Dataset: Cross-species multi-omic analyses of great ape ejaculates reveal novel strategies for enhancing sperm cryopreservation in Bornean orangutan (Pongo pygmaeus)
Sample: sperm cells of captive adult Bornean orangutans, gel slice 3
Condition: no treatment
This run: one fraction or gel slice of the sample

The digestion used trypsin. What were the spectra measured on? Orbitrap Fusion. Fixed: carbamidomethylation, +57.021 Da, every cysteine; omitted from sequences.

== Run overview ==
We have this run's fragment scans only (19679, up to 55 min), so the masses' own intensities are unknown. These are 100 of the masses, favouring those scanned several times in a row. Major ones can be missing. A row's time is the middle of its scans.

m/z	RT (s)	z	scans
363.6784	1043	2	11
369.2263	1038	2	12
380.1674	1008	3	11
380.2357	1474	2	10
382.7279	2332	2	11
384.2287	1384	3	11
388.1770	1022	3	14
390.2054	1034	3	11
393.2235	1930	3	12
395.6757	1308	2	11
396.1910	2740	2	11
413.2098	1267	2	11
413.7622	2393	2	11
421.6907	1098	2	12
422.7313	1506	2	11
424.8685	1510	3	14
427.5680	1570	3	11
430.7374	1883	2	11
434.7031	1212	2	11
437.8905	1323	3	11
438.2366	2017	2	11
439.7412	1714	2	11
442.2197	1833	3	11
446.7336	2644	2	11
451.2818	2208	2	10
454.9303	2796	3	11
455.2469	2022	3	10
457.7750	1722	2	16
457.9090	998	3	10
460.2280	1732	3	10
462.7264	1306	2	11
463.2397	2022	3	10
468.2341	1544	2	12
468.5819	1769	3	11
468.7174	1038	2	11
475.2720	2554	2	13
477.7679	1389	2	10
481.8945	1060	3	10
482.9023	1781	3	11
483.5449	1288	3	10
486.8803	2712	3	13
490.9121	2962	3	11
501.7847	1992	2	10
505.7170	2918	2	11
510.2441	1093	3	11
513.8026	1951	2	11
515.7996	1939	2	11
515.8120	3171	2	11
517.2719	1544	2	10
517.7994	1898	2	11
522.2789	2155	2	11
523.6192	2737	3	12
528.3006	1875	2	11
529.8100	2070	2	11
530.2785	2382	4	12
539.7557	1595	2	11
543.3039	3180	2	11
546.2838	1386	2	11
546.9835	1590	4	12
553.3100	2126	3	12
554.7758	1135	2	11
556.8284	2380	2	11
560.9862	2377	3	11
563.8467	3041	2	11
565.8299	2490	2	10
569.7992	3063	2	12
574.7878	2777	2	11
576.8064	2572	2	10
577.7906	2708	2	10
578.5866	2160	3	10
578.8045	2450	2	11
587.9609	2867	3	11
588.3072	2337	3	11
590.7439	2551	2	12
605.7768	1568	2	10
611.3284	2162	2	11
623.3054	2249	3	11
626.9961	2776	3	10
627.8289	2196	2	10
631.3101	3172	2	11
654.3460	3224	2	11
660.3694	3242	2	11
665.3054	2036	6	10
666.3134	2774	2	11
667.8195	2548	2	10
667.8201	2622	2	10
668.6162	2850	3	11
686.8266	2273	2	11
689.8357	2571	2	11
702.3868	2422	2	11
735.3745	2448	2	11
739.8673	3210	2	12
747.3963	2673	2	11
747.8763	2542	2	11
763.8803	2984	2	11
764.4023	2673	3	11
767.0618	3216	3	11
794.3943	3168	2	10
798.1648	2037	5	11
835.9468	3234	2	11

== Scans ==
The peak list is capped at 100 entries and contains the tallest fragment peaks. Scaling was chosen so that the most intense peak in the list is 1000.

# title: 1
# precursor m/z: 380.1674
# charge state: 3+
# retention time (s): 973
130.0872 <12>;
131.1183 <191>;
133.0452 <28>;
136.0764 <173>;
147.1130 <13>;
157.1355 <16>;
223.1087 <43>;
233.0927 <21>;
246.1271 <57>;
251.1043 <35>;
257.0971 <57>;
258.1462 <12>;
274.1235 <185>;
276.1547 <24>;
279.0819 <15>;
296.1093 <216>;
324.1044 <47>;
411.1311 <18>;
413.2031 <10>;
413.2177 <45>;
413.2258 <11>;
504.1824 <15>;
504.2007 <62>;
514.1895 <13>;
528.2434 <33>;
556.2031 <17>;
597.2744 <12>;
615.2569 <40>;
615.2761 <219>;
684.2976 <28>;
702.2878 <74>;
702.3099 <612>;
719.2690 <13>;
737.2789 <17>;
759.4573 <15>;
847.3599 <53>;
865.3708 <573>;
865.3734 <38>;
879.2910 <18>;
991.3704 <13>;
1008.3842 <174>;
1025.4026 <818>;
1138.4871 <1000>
Rank 1: LCYSSDHEK
Estimated confidence: firm, 99%
Protein: Glutathione S-transferase (CK820_G0043735, A0A6D2X6L8, Pan troglodytes)
Assignments: 1138.49 = precursor, 1025.40 = y8, 702.31 = y6, 865.37 = y7, 615.28 = y5, 296.11 = int CY-CO, 274.12 = b2, 1008.38 = y8-NH3, 136.08 = immonium Y, 504.20 = y8-H2O++, 246.13 = a2, 847.36 = y7-H2O, 324.10 = int CY, 413.22 = y3, 223.11 = int YS-CO, 251.10 = int YS, 528.24 = y4, 133.05 = immonium C(cam), 684.30 = y6-H2O, 276.15 = y2, 233.09 = int YS-H2O, 147.11 = y1, 130.09 = y1-NH3, 258.15 = y2-H2O

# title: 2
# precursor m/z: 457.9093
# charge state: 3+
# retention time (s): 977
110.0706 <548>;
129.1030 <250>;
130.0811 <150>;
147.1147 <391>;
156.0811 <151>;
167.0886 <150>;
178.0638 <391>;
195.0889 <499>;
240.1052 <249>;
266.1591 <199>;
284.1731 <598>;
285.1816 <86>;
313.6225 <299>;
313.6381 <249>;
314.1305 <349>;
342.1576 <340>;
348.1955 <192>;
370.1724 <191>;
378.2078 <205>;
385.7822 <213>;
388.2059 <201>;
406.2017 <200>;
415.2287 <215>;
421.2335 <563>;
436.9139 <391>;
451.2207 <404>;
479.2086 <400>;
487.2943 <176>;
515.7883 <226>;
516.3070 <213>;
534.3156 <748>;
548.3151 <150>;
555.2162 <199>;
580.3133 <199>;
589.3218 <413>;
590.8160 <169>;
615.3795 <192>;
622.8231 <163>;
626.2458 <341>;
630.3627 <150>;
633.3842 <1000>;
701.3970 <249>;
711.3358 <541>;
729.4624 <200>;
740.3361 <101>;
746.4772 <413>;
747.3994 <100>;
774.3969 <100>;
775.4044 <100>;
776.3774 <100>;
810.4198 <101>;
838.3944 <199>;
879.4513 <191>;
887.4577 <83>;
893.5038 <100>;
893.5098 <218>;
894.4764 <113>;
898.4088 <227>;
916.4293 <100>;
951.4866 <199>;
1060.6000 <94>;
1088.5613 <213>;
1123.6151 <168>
Rank 1: GHFHM[+15.9949]IVIHHK
Estimated confidence: firm, 99%
Protein: Semenogelin-2 (SEMG2, P0C7A5, Pongo pygmaeus)
Assignments: 633.38 = y5, 534.32 = y4, 284.17 = y2, 421.23 = y3, 110.07 = immonium H, 195.09 = b2, 589.32 = y9++, 746.48 = y6, 451.22 = a4, 479.21 = b4, 147.11 = y1, 626.25 = b5, 342.16 = b3, 129.10 = y1-H2O, 515.79 = y8++, 516.31 = y4-H2O, 1088.56 = b9, 838.39 = b7, 951.49 = b8, 370.17 = b6++, 893.50 = y7

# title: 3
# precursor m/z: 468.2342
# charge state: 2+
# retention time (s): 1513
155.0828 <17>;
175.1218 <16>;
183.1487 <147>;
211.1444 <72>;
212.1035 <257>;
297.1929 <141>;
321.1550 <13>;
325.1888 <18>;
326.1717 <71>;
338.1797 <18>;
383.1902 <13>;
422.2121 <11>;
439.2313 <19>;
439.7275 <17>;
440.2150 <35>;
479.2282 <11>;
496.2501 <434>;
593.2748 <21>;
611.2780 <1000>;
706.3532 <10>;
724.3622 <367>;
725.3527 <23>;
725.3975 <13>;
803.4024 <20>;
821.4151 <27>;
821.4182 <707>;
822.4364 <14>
Rank 1: GGPLDGTYR
Estimated confidence: firm, 99%
Protein: Carbonic anhydrase (CA2, A0A2I3SU51, Pan troglodytes)
Assignments: 611.28 = y5, 496.25 = y4, 724.36 = y6, 212.10 = b3, 183.15 = int PL-CO, 297.19 = a4, 211.14 = int PL, 326.17 = int PLD, 440.22 = b5, 821.42 = y7, 593.27 = y5-H2O, 803.40 = y7-H2O, 439.23 = y3, 325.19 = b4, 338.18 = y2, 439.73 = y8++, 155.08 = int GP, 175.12 = y1, 321.16 = y2-NH3, 383.19 = int GPLD, 479.23 = b6-H2O, 706.35 = y6-H2O

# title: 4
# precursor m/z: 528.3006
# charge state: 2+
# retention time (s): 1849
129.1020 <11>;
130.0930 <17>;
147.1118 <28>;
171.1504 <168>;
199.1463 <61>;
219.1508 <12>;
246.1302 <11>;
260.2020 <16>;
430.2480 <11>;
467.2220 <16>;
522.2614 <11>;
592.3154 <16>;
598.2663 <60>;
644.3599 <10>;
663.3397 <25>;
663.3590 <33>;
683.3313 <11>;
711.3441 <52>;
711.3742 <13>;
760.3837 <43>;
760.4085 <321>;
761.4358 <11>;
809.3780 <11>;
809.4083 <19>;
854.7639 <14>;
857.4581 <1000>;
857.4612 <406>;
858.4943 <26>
Rank 1: VVPPASNMLK
Estimated confidence: firm, 99%
Protein: Cysteine-rich secretory protein 1 (CRISP1, A0A075IM87, Pongo pygmaeus)
Assignments: 857.46 = y8, 760.41 = y7, 171.15 = a2, 199.15 = b2, 598.27 = int PPASNM, 663.36 = y6, 147.11 = y1, 592.32 = y5, 260.20 = y2, 129.10 = y1-H2O

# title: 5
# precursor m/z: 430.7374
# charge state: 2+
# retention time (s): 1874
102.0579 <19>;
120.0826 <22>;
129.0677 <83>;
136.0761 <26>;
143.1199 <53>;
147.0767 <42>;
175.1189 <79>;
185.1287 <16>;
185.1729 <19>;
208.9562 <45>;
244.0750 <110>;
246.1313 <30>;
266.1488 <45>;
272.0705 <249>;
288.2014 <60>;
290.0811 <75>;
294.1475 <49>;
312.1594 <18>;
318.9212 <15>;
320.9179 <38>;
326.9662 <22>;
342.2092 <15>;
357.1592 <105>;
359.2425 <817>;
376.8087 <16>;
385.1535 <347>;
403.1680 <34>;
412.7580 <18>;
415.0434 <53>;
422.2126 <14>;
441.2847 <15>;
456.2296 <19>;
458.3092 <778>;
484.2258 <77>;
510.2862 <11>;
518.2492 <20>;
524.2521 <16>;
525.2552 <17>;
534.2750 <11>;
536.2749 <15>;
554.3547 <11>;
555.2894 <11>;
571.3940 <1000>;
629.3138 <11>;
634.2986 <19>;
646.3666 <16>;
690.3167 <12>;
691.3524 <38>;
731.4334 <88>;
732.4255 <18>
Rank 1: ECLVALR
Estimated confidence: firm, 99%
Protein: Glutathione S-transferase omega (GSTO2, A0A2I3TA14, Pan troglodytes)
Assignments: 571.39 = y5, 359.24 = y3, 458.31 = y4, 385.15 = b3-H2O, 272.07 = b2-H2O, 731.43 = y6, 175.12 = y1, 484.23 = b4-H2O, 290.08 = b2, 288.20 = y2, 403.17 = b3, 185.13 = int AL, 342.21 = y3-NH3, 441.28 = y4-NH3

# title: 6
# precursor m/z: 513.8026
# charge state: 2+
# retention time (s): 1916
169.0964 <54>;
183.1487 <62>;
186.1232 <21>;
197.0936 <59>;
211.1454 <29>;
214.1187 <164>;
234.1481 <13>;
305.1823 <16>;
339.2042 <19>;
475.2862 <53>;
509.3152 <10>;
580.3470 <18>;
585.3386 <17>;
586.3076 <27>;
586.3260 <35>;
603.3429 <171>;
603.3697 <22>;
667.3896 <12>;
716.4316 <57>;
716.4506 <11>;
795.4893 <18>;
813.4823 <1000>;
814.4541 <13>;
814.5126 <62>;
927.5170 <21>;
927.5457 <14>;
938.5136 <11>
Rank 1: VNPIQGLASK
Estimated confidence: firm, 99%
Protein: Cytochrome c oxidase subunit 4 isoform 1, mitochondrial (COX4I1, O46579, Pongo pygmaeus)
Assignments: 813.48 = y8, 603.34 = y6, 214.12 = b2, 183.15 = int PI-CO, 197.09 = b2-NH3, 716.43 = y7, 475.29 = y5, 586.33 = y6-NH3, 211.15 = int PI, 186.12 = a2, 927.52 = y9, 339.20 = int PIQ, 580.35 = int PIQGLA, 585.34 = y6-H2O, 305.18 = y3, 234.15 = y2

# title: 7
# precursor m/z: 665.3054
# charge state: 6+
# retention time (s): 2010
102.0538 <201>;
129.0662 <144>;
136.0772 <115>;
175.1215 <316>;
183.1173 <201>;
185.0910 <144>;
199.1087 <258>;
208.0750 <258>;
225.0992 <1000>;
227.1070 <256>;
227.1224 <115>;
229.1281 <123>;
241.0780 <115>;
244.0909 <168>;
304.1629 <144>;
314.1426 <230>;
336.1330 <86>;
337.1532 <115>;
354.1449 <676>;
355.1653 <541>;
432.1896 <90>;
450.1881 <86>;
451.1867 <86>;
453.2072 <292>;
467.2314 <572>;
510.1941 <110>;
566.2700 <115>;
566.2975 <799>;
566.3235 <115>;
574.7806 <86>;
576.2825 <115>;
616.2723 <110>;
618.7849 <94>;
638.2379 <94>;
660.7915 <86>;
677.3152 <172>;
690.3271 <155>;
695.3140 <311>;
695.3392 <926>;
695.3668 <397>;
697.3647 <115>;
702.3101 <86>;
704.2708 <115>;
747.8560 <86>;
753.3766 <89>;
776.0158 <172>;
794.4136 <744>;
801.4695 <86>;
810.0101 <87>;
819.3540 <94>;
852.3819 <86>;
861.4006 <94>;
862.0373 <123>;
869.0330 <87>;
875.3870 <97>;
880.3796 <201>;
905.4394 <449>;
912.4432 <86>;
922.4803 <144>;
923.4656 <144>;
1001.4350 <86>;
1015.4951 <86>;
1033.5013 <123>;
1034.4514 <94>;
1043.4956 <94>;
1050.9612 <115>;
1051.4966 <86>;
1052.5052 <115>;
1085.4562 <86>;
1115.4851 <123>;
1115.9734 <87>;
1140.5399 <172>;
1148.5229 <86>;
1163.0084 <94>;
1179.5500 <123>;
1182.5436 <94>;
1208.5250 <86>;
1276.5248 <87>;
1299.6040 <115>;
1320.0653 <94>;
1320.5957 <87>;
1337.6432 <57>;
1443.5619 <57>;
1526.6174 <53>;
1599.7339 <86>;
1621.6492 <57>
Rank 1: SHEVYGQQLHGQEQGHHDQEEQGLSPEQVEVYER
Estimated confidence: firm, 99%
Protein: Protamine-2 (PRM2, P35301, Pongo pygmaeus)
Assignments: 225.10 = b2, 695.34 = y5, 566.30 = y4, 794.41 = y6, 354.14 = b3, 467.23 = y3, 355.17 = int PEQ, 905.44 = y7-NH3, 175.12 = y1, 453.21 = b4, 227.11 = b4++, 102.05 = immonium E, 880.38 = b23+++, 677.32 = y5-H2O, 304.16 = y2, 185.09 = int SP, 922.48 = y7, 1033.50 = y8-H2O, 1179.55 = b10, 136.08 = immonium Y, 337.15 = b6++, 566.27 = y9-NH3++, 510.19 = int HDQE, 616.27 = b5, 618.78 = b11++, 1034.45 = b18++, 1163.01 = b20++, 1320.07 = b23++, 336.13 = b3-H2O, 574.78 = y9++, 1051.50 = y8

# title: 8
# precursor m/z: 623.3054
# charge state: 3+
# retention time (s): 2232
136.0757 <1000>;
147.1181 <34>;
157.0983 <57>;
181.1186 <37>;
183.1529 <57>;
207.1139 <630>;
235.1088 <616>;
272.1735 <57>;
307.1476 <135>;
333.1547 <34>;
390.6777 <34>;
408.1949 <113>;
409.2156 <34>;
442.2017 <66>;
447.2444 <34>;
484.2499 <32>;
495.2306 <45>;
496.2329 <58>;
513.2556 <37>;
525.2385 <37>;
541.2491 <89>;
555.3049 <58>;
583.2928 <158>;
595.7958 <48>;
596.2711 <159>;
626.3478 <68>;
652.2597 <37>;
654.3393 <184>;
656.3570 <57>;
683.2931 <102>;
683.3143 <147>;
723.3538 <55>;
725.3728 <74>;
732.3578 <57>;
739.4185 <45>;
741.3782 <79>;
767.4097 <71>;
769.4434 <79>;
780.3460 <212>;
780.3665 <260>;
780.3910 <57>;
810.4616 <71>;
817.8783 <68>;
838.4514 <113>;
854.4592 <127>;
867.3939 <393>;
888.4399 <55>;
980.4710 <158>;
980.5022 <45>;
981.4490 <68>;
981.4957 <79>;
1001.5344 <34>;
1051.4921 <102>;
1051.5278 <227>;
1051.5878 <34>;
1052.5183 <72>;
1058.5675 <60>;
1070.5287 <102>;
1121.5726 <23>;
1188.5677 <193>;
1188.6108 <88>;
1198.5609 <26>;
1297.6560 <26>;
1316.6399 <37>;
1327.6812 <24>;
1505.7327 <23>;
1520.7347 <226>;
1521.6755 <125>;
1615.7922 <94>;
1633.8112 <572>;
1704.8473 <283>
Rank 1: YALGFQHALSPSTSTCK
Estimated confidence: firm, 99%
Protein: AKAP4 isoform 1 (CK820_G0047716, A0A2J8JH75, Pan troglodytes)
Assignments: 136.08 = immonium Y, 207.11 = a2, 235.11 = b2, 1633.81 = y15, 867.39 = y8, 1704.85 = y16, 1520.73 = y14, 780.35 = y7, 1188.57 = y11, 596.27 = y5, 980.47 = y9, 307.15 = y2, 408.19 = y3, 683.29 = y6, 1051.49 = y10, 1070.53 = b10-H2O, 1615.79 = y15-H2O, 732.36 = y13++, 723.35 = y13-H2O++, 888.44 = b8, 495.23 = y4, 1316.64 = y12, 333.15 = y6-H2O++, 390.68 = y7++, 1001.53 = b9

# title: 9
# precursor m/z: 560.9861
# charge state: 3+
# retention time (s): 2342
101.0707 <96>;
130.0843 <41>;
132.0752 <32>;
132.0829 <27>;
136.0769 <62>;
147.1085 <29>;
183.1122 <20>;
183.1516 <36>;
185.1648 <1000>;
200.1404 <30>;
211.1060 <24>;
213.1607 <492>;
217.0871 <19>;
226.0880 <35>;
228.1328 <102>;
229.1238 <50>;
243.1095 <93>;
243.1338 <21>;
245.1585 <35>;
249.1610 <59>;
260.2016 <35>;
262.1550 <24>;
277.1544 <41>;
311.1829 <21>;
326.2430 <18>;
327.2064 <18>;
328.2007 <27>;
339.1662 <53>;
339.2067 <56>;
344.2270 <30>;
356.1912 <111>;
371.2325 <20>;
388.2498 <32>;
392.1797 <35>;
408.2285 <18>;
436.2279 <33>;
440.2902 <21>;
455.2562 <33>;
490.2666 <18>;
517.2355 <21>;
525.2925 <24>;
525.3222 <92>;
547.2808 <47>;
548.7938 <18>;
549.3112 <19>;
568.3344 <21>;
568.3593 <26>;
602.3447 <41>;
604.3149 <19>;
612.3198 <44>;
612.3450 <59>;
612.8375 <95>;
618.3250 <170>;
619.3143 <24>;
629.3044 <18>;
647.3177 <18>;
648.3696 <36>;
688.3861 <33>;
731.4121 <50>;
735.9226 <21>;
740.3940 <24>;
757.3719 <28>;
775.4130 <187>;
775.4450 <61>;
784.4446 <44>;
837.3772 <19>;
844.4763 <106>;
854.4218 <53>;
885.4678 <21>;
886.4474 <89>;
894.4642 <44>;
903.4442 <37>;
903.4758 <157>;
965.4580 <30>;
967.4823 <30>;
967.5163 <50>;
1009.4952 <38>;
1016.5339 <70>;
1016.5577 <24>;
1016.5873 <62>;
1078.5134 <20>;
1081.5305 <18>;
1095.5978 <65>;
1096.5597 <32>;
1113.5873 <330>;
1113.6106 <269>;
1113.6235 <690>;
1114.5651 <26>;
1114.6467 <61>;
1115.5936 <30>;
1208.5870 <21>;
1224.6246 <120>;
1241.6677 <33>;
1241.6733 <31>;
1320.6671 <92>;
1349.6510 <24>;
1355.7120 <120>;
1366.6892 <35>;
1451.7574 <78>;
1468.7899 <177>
Rank 1: LVLNQPLQSYHQLK
Estimated confidence: firm, 99%
Protein: Protein-glutamine gamma-glutamyltransferase 4 (TGM4, Q3I1X4, Pongo pygmaeus)
Assignments: 185.16 = a2, 213.16 = b2, 1113.61 = y9, 775.41 = y6, 1468.79 = y12, 903.48 = y7, 1355.71 = y11, 1224.62 = y10-NH3, 101.07 = immonium Q, 243.11 = int NQ, 525.32 = y4, 886.45 = y7-NH3, 1451.76 = y12-NH3, 1095.60 = y9-H2O, 136.08 = immonium Y, 339.21 = int QPL, 784.44 = y13++, 612.32 = y10-H2O++, 130.08 = y1-NH3, 648.37 = b6-NH3, 260.20 = y2, 688.39 = y5, 1241.67 = y10, 1096.56 = y9-NH3, 388.25 = y3, 1016.56 = y8, 440.29 = b4, 568.33 = b5, 885.47 = y7-H2O, 371.23 = y3-NH3, 548.79 = y9-NH3++, 326.24 = b3, 327.21 = int VLN

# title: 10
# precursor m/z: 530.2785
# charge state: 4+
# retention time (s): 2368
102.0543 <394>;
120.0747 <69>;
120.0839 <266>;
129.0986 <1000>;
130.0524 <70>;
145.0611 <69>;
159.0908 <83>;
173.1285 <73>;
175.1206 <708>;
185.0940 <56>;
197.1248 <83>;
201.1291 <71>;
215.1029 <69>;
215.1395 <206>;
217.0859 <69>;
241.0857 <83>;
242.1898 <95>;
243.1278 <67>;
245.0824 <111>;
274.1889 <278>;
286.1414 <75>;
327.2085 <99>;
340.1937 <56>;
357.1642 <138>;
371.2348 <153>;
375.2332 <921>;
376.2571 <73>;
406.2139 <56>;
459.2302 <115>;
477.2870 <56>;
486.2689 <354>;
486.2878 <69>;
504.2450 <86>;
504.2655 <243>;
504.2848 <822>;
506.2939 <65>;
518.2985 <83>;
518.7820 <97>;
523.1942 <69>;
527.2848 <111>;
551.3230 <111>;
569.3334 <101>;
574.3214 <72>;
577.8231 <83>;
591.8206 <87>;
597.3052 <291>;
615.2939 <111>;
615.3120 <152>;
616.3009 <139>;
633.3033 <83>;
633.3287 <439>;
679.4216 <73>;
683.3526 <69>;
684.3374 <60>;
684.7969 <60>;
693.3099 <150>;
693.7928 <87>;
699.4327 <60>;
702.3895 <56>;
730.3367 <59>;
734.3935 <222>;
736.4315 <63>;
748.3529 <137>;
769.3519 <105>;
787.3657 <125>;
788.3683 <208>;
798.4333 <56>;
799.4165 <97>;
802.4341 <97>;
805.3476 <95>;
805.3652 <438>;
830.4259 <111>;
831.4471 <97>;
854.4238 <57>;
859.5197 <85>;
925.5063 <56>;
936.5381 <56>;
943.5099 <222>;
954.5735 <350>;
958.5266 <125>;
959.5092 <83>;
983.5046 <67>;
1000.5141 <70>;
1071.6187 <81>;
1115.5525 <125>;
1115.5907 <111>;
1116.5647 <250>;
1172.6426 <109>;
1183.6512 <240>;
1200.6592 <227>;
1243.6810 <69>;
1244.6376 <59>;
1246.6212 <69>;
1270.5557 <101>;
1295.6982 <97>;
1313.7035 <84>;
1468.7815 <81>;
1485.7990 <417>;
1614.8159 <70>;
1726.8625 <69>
Rank 1: ELKPTKPMQFLGDEETVR
Estimated confidence: firm, 99%
Protein: Phosphoglycerate mutase (PGAM2, A0A2I3RNH5, Pan troglodytes)
Assignments: 375.23 = y3, 504.28 = y4, 175.12 = y1, 633.33 = y5, 805.37 = y7, 1485.80 = b13, 102.05 = a1, 486.27 = y4-H2O, 597.31 = y10++, 274.19 = y2, 120.08 = immonium F, 1200.66 = b10, 734.39 = b13-H2O++, 215.14 = a2, 371.23 = b3, 615.31 = y5-H2O, 616.30 = y5-NH3, 357.16 = int PMQ, 748.35 = y6, 787.37 = y7-H2O, 551.32 = b5-H2O, 527.28 = b9++, 569.33 = b5, 518.78 = b9-NH3++, 799.42 = b14-NH3++, 1295.70 = b11-H2O, 242.19 = int LK, 591.82 = b10-H2O++, 1313.70 = b11, 518.30 = b9-H2O++, 1468.78 = b13-NH3, 286.14 = int LGD, 679.42 = b6-H2O, 1614.82 = b14, 1726.86 = b15-NH3, 730.34 = y6-H2O, 925.51 = b8

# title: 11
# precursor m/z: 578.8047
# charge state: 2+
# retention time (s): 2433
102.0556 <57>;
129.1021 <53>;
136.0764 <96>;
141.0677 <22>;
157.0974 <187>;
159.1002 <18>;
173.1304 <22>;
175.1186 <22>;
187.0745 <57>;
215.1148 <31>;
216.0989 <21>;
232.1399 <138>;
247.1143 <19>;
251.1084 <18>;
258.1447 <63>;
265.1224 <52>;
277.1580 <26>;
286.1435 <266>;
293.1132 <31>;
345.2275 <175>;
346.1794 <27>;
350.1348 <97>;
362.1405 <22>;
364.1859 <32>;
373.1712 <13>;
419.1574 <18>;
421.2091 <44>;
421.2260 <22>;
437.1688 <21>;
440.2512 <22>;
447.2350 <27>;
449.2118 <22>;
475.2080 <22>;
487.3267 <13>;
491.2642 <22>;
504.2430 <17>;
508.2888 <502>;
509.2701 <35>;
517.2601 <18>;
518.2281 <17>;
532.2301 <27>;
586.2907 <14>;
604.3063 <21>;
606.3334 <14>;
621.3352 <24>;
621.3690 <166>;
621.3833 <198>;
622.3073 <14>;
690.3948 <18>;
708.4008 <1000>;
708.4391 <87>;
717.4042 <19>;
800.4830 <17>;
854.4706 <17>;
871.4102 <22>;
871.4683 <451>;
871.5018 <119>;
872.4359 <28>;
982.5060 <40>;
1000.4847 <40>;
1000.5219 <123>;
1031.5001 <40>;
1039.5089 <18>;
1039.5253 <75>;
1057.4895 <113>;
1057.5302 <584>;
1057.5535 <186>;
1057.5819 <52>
Rank 1: VGEYSLYIGR
Estimated confidence: firm, 99%
Protein: Pentraxin family member (APCS, A0A6D2XZ22, Pan troglodytes)
Assignments: 708.40 = y6, 1057.53 = y9, 508.29 = y4, 871.47 = y7, 286.14 = b3, 157.10 = b2, 345.23 = y3, 621.37 = y5, 232.14 = y2, 1000.52 = y8, 350.13 = int GEY, 136.08 = immonium Y, 1039.53 = y9-H2O, 258.14 = a3, 102.06 = immonium E, 129.10 = a2, 421.21 = a4, 982.51 = b9, 364.19 = int YSL, 215.11 = y2-NH3, 293.11 = int EY, 346.18 = int YSL-H2O, 491.26 = y4-NH3, 175.12 = y1, 449.21 = b4, 437.17 = int GEYS, 690.39 = y6-H2O, 518.23 = b5-H2O

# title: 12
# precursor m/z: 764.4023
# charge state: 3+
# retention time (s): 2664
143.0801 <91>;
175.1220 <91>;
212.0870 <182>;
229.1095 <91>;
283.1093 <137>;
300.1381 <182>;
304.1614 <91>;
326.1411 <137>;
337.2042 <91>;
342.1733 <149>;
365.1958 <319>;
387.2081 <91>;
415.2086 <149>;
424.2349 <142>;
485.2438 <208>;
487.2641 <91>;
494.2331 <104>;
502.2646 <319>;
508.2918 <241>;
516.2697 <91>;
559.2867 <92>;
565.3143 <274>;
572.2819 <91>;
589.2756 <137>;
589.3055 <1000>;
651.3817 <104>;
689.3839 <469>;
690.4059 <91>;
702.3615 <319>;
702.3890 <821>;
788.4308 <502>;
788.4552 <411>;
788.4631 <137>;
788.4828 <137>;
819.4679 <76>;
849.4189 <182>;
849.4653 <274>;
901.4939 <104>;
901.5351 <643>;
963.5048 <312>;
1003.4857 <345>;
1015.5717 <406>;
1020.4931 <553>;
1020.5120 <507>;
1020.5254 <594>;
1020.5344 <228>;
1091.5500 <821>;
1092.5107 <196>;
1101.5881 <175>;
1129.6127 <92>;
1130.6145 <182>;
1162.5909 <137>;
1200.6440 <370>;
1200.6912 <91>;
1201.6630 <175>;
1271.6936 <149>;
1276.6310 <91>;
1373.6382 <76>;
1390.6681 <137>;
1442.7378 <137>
Rank 1: VAGHPNIVINNAAGNFISPTER
Estimated confidence: firm, 99%
Protein: 2,4-dienoyl-CoA reductase [(3E)-enoyl-CoA-producing], mitochondrial (DECR1, A0A2I3SQB5, Pan troglodytes)
Assignments: 589.31 = y5, 702.39 = y6, 1091.55 = y10, 901.54 = b9, 1020.51 = y9, 788.43 = b8, 689.38 = b7, 1015.57 = b10, 1200.64 = b12, 1003.49 = y9-NH3, 365.20 = b4, 502.26 = y4, 963.50 = y8, 565.31 = b11++, 849.47 = y16-H2O++, 508.29 = b10++, 485.24 = y4-NH3, 1271.69 = b13, 1162.59 = y11, 1390.67 = y13, 1442.74 = b15, 651.38 = int PNIVIN, 1129.61 = b11, 175.12 = y1, 304.16 = y2, 387.21 = y3-H2O, 1276.63 = y12, 1373.64 = y13-NH3

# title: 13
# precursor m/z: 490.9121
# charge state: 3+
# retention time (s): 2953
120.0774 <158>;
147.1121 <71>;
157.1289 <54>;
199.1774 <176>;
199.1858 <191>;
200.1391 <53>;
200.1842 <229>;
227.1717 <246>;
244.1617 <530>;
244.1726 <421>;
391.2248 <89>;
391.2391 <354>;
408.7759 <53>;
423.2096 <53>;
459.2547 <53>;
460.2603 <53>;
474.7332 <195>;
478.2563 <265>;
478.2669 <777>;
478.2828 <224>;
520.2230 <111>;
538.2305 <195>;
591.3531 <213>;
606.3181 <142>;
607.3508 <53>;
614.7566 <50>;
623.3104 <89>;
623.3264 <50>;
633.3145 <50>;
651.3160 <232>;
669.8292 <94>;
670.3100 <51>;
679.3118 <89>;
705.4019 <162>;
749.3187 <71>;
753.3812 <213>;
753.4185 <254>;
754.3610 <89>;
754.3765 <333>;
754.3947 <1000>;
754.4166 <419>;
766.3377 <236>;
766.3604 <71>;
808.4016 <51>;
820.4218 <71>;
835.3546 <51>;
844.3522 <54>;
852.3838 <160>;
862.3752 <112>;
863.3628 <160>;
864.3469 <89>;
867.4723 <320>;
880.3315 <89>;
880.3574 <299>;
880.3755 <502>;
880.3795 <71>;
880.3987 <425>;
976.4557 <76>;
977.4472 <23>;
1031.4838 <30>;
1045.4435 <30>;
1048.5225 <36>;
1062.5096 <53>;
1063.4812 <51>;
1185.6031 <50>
Rank 1: N[+0.9840]GIHDLDNISFPK
Estimated confidence: good, 95%
Protein: Proteasome subunit beta (PSMB2, G2HHM9, Pan troglodytes)
Assignments: 478.27 = y4, 244.16 = y2, 391.24 = y3, 766.34 = b7, 651.32 = b6, 591.35 = y5, 538.23 = b5, 705.40 = y6, 863.36 = b8-NH3, 852.38 = a8, 862.38 = b8-H2O, 520.22 = b5-H2O, 669.83 = y12-NH3++, 976.46 = b9-NH3, 147.11 = y1, 749.32 = b7-NH3, 820.42 = y7, 880.38 = b8, 460.26 = y4-H2O, 1063.48 = b10-NH3, 1185.60 = y10, 1048.52 = y9

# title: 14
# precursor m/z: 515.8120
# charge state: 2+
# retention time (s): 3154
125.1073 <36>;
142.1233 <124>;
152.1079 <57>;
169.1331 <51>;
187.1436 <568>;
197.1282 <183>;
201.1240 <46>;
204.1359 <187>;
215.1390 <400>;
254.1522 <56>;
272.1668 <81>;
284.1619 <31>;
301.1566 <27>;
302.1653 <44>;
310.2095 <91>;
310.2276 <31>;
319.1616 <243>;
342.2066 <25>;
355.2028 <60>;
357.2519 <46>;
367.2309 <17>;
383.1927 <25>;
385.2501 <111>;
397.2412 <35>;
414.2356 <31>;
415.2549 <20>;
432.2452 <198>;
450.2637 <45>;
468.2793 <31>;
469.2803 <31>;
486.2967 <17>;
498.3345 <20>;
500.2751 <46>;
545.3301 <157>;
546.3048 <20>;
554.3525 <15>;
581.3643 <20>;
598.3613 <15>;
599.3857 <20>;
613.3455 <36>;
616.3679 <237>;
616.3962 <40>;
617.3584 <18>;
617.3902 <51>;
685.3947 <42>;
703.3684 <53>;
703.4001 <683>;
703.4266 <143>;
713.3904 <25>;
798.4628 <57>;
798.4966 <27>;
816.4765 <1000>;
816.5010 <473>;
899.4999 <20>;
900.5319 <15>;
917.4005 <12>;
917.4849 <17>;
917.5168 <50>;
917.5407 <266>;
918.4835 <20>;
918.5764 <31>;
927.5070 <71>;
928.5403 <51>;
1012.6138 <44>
Rank 1: LTLSALIDGK
Estimated confidence: firm, 99%
Protein: Non-selective voltage-gated ion channel VDAC3 (VDAC3, A0A6D2XZK0, Pan troglodytes)
Assignments: 816.48 = y8, 703.40 = y7, 187.14 = a2, 215.14 = b2, 917.54 = y9, 319.16 = y3, 616.37 = y6, 432.25 = y4, 204.14 = y2, 197.13 = b2-H2O, 545.33 = y5, 310.21 = b3-H2O, 798.46 = y8-H2O, 201.12 = int LS, 450.26 = y9-H2O++, 685.39 = y7-H2O, 397.24 = b4-H2O, 414.24 = y4-H2O, 468.28 = b5-H2O, 415.25 = b4, 581.36 = b6-H2O, 599.39 = b6, 486.30 = b5, 598.36 = y6-H2O

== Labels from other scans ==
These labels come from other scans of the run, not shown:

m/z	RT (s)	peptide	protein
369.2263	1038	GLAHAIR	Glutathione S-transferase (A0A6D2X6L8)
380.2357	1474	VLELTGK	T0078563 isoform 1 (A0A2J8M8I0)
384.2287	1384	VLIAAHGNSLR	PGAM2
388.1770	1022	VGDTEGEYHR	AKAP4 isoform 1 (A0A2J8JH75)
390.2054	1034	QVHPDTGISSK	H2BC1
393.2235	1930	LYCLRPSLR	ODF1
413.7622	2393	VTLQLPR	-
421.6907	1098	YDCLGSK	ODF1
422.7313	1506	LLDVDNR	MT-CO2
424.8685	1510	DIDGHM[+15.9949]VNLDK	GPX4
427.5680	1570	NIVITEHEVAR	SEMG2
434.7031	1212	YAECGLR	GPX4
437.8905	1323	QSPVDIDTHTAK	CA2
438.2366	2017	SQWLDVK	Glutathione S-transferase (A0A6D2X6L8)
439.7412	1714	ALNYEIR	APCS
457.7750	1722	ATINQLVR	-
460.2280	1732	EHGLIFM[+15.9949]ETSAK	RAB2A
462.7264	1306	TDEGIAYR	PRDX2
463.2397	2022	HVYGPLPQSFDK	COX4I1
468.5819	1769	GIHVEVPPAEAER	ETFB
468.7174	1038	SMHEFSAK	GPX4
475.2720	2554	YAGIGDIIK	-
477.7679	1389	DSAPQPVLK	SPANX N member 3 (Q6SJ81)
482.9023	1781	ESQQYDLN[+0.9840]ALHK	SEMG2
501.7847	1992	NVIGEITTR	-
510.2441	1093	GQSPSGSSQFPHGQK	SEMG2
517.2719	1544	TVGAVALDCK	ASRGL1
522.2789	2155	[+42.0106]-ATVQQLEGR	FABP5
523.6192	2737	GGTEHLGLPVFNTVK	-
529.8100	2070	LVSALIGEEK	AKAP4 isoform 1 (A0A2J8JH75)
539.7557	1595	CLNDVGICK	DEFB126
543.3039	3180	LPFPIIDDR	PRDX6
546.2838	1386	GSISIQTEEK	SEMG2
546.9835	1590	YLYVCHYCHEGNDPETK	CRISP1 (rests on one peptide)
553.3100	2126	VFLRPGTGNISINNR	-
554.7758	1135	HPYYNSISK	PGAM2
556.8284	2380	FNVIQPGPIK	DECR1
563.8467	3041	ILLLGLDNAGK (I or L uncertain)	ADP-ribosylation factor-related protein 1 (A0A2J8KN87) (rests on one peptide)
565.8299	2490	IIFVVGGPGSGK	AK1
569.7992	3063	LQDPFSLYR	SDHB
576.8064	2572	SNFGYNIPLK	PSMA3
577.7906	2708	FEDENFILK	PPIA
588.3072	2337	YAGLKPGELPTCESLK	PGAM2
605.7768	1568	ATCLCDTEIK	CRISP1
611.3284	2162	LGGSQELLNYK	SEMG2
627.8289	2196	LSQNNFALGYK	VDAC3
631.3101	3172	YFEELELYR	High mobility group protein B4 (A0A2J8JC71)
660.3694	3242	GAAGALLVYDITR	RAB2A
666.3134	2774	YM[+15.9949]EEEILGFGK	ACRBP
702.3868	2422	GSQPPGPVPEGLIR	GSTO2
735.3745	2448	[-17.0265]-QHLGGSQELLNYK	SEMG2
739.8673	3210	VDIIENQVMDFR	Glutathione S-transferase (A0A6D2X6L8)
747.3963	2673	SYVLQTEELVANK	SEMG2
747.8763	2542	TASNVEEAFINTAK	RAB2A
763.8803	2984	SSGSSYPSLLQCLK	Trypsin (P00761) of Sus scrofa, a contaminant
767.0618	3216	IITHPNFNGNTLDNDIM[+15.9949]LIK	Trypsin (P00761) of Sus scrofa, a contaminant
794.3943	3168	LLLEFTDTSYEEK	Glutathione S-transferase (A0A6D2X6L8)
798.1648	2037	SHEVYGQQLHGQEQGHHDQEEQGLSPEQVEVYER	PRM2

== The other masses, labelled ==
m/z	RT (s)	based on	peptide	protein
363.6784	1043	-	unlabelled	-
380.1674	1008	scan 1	LCYSSDHEK	Glutathione S-transferase (A0A6D2X6L8)
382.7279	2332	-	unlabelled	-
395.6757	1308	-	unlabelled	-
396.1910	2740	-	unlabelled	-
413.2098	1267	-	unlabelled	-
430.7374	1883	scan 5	ECLVALR	GSTO2
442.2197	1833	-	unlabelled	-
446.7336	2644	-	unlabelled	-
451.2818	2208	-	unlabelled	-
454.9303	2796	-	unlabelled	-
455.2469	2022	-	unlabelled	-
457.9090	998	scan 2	GHFHM[+15.9949]IVIHHK	SEMG2
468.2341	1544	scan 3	GGPLDGTYR	CA2
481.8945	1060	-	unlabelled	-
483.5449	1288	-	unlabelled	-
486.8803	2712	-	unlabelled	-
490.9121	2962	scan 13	N[+0.9840]GIHDLDNISFPK	PSMB2
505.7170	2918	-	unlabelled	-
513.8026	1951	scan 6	VNPIQGLASK	COX4I1
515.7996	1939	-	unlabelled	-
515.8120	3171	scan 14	LTLSALIDGK	VDAC3
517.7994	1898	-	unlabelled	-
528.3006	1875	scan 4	VVPPASNMLK	CRISP1
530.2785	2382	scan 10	ELKPTKPMQFLGDEETVR	PGAM2
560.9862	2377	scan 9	LVLNQPLQSYHQLK	TGM4
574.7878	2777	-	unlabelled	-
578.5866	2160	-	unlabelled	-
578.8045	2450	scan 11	VGEYSLYIGR	APCS
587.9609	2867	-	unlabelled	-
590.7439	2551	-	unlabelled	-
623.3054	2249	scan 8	YALGFQHALSPSTSTCK	AKAP4 isoform 1 (A0A2J8JH75)
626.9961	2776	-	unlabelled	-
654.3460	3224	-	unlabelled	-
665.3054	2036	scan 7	SHEVYGQQLHGQEQGHHDQEEQGLSPEQVEVYER	PRM2
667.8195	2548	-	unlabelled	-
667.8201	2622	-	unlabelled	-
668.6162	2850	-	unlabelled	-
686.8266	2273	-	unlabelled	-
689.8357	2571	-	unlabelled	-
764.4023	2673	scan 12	VAGHPNIVINNAAGNFISPTER	DECR1
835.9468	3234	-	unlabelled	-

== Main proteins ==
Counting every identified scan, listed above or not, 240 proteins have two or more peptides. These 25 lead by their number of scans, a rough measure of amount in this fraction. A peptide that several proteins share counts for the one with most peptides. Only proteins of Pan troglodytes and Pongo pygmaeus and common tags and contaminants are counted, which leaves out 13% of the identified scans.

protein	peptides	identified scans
Semenogelin-2 (SEMG2, P0C7A5, Pongo pygmaeus)	41	327
Glutathione S-transferase (CK820_G0043735, A0A6D2X6L8, Pan troglodytes)	21	318
Phospholipid hydroperoxide glutathione peroxidase (GPX4, Q4AEH2, Pongo pygmaeus)	13	181
Outer dense fiber protein 1 (ODF1, G2HE25, Pan troglodytes)	14	159
small monomeric GTPase (RAB2A, G2HDW3, Pan troglodytes)	17	120
Trypsin (P00761, Sus scrofa), a common contaminant	7	105
Phosphoglycerate mutase (PGAM2, A0A2I3RNH5, Pan troglodytes)	12	102
Carbonic anhydrase (CA2, A0A2I3SU51, Pan troglodytes)	9	92
Non-selective voltage-gated ion channel VDAC3 (VDAC3, A0A6D2XZK0, Pan troglodytes)	10	81
AKAP4 isoform 1 (CK820_G0047716, A0A2J8JH75, Pan troglodytes)	17	77
Electron transfer flavoprotein subunit beta (ETFB, A0A2I3S0S3, Pan troglodytes)	11	75
ADP/ATP translocase (SLC25A31, G2HGB9, Pan troglodytes)	14	72
Acrosin-binding protein (ACRBP, G2HEW0, Pan troglodytes)	7	65
Triosephosphate isomerase (TPI1, P60175, Pan troglodytes)	12	64
Peroxiredoxin-6 (PRDX6, H2RFX7, Pan troglodytes)	9	61
High mobility group protein B4 (CK820_G0048876, A0A2J8JC71, Pan troglodytes)	10	59
2,4-dienoyl-CoA reductase [(3E)-enoyl-CoA-producing], mitochondrial (DECR1, A0A2I3SQB5, Pan troglodytes)	11	58
Protein-glutamine gamma-glutamyltransferase 4 (TGM4, Q3I1X4, Pongo pygmaeus)	10	53
Adenylate kinase isoenzyme 1 (AK1, A0A2I3T5C3, Pan troglodytes)	7	52
Histone H2B (H2BC1, A0A0B4J2I5, Pan troglodytes)	6	51
Cytochrome c oxidase subunit 2 (MT-CO2, Q37605, Pongo pygmaeus)	4	49
Peroxiredoxin-5 (PRDX5, H2Q3Z9, Pan troglodytes)	5	48
Cytochrome c oxidase subunit 4 isoform 1, mitochondrial (COX4I1, O46579, Pongo pygmaeus)	6	45
Superoxide dismutase [Mn], mitochondrial (SOD2, Q8HXP6, Pongo pygmaeus)	9	44
Proteasome subunit beta (PSMB5, K7CQQ2, Pan troglodytes)	9	44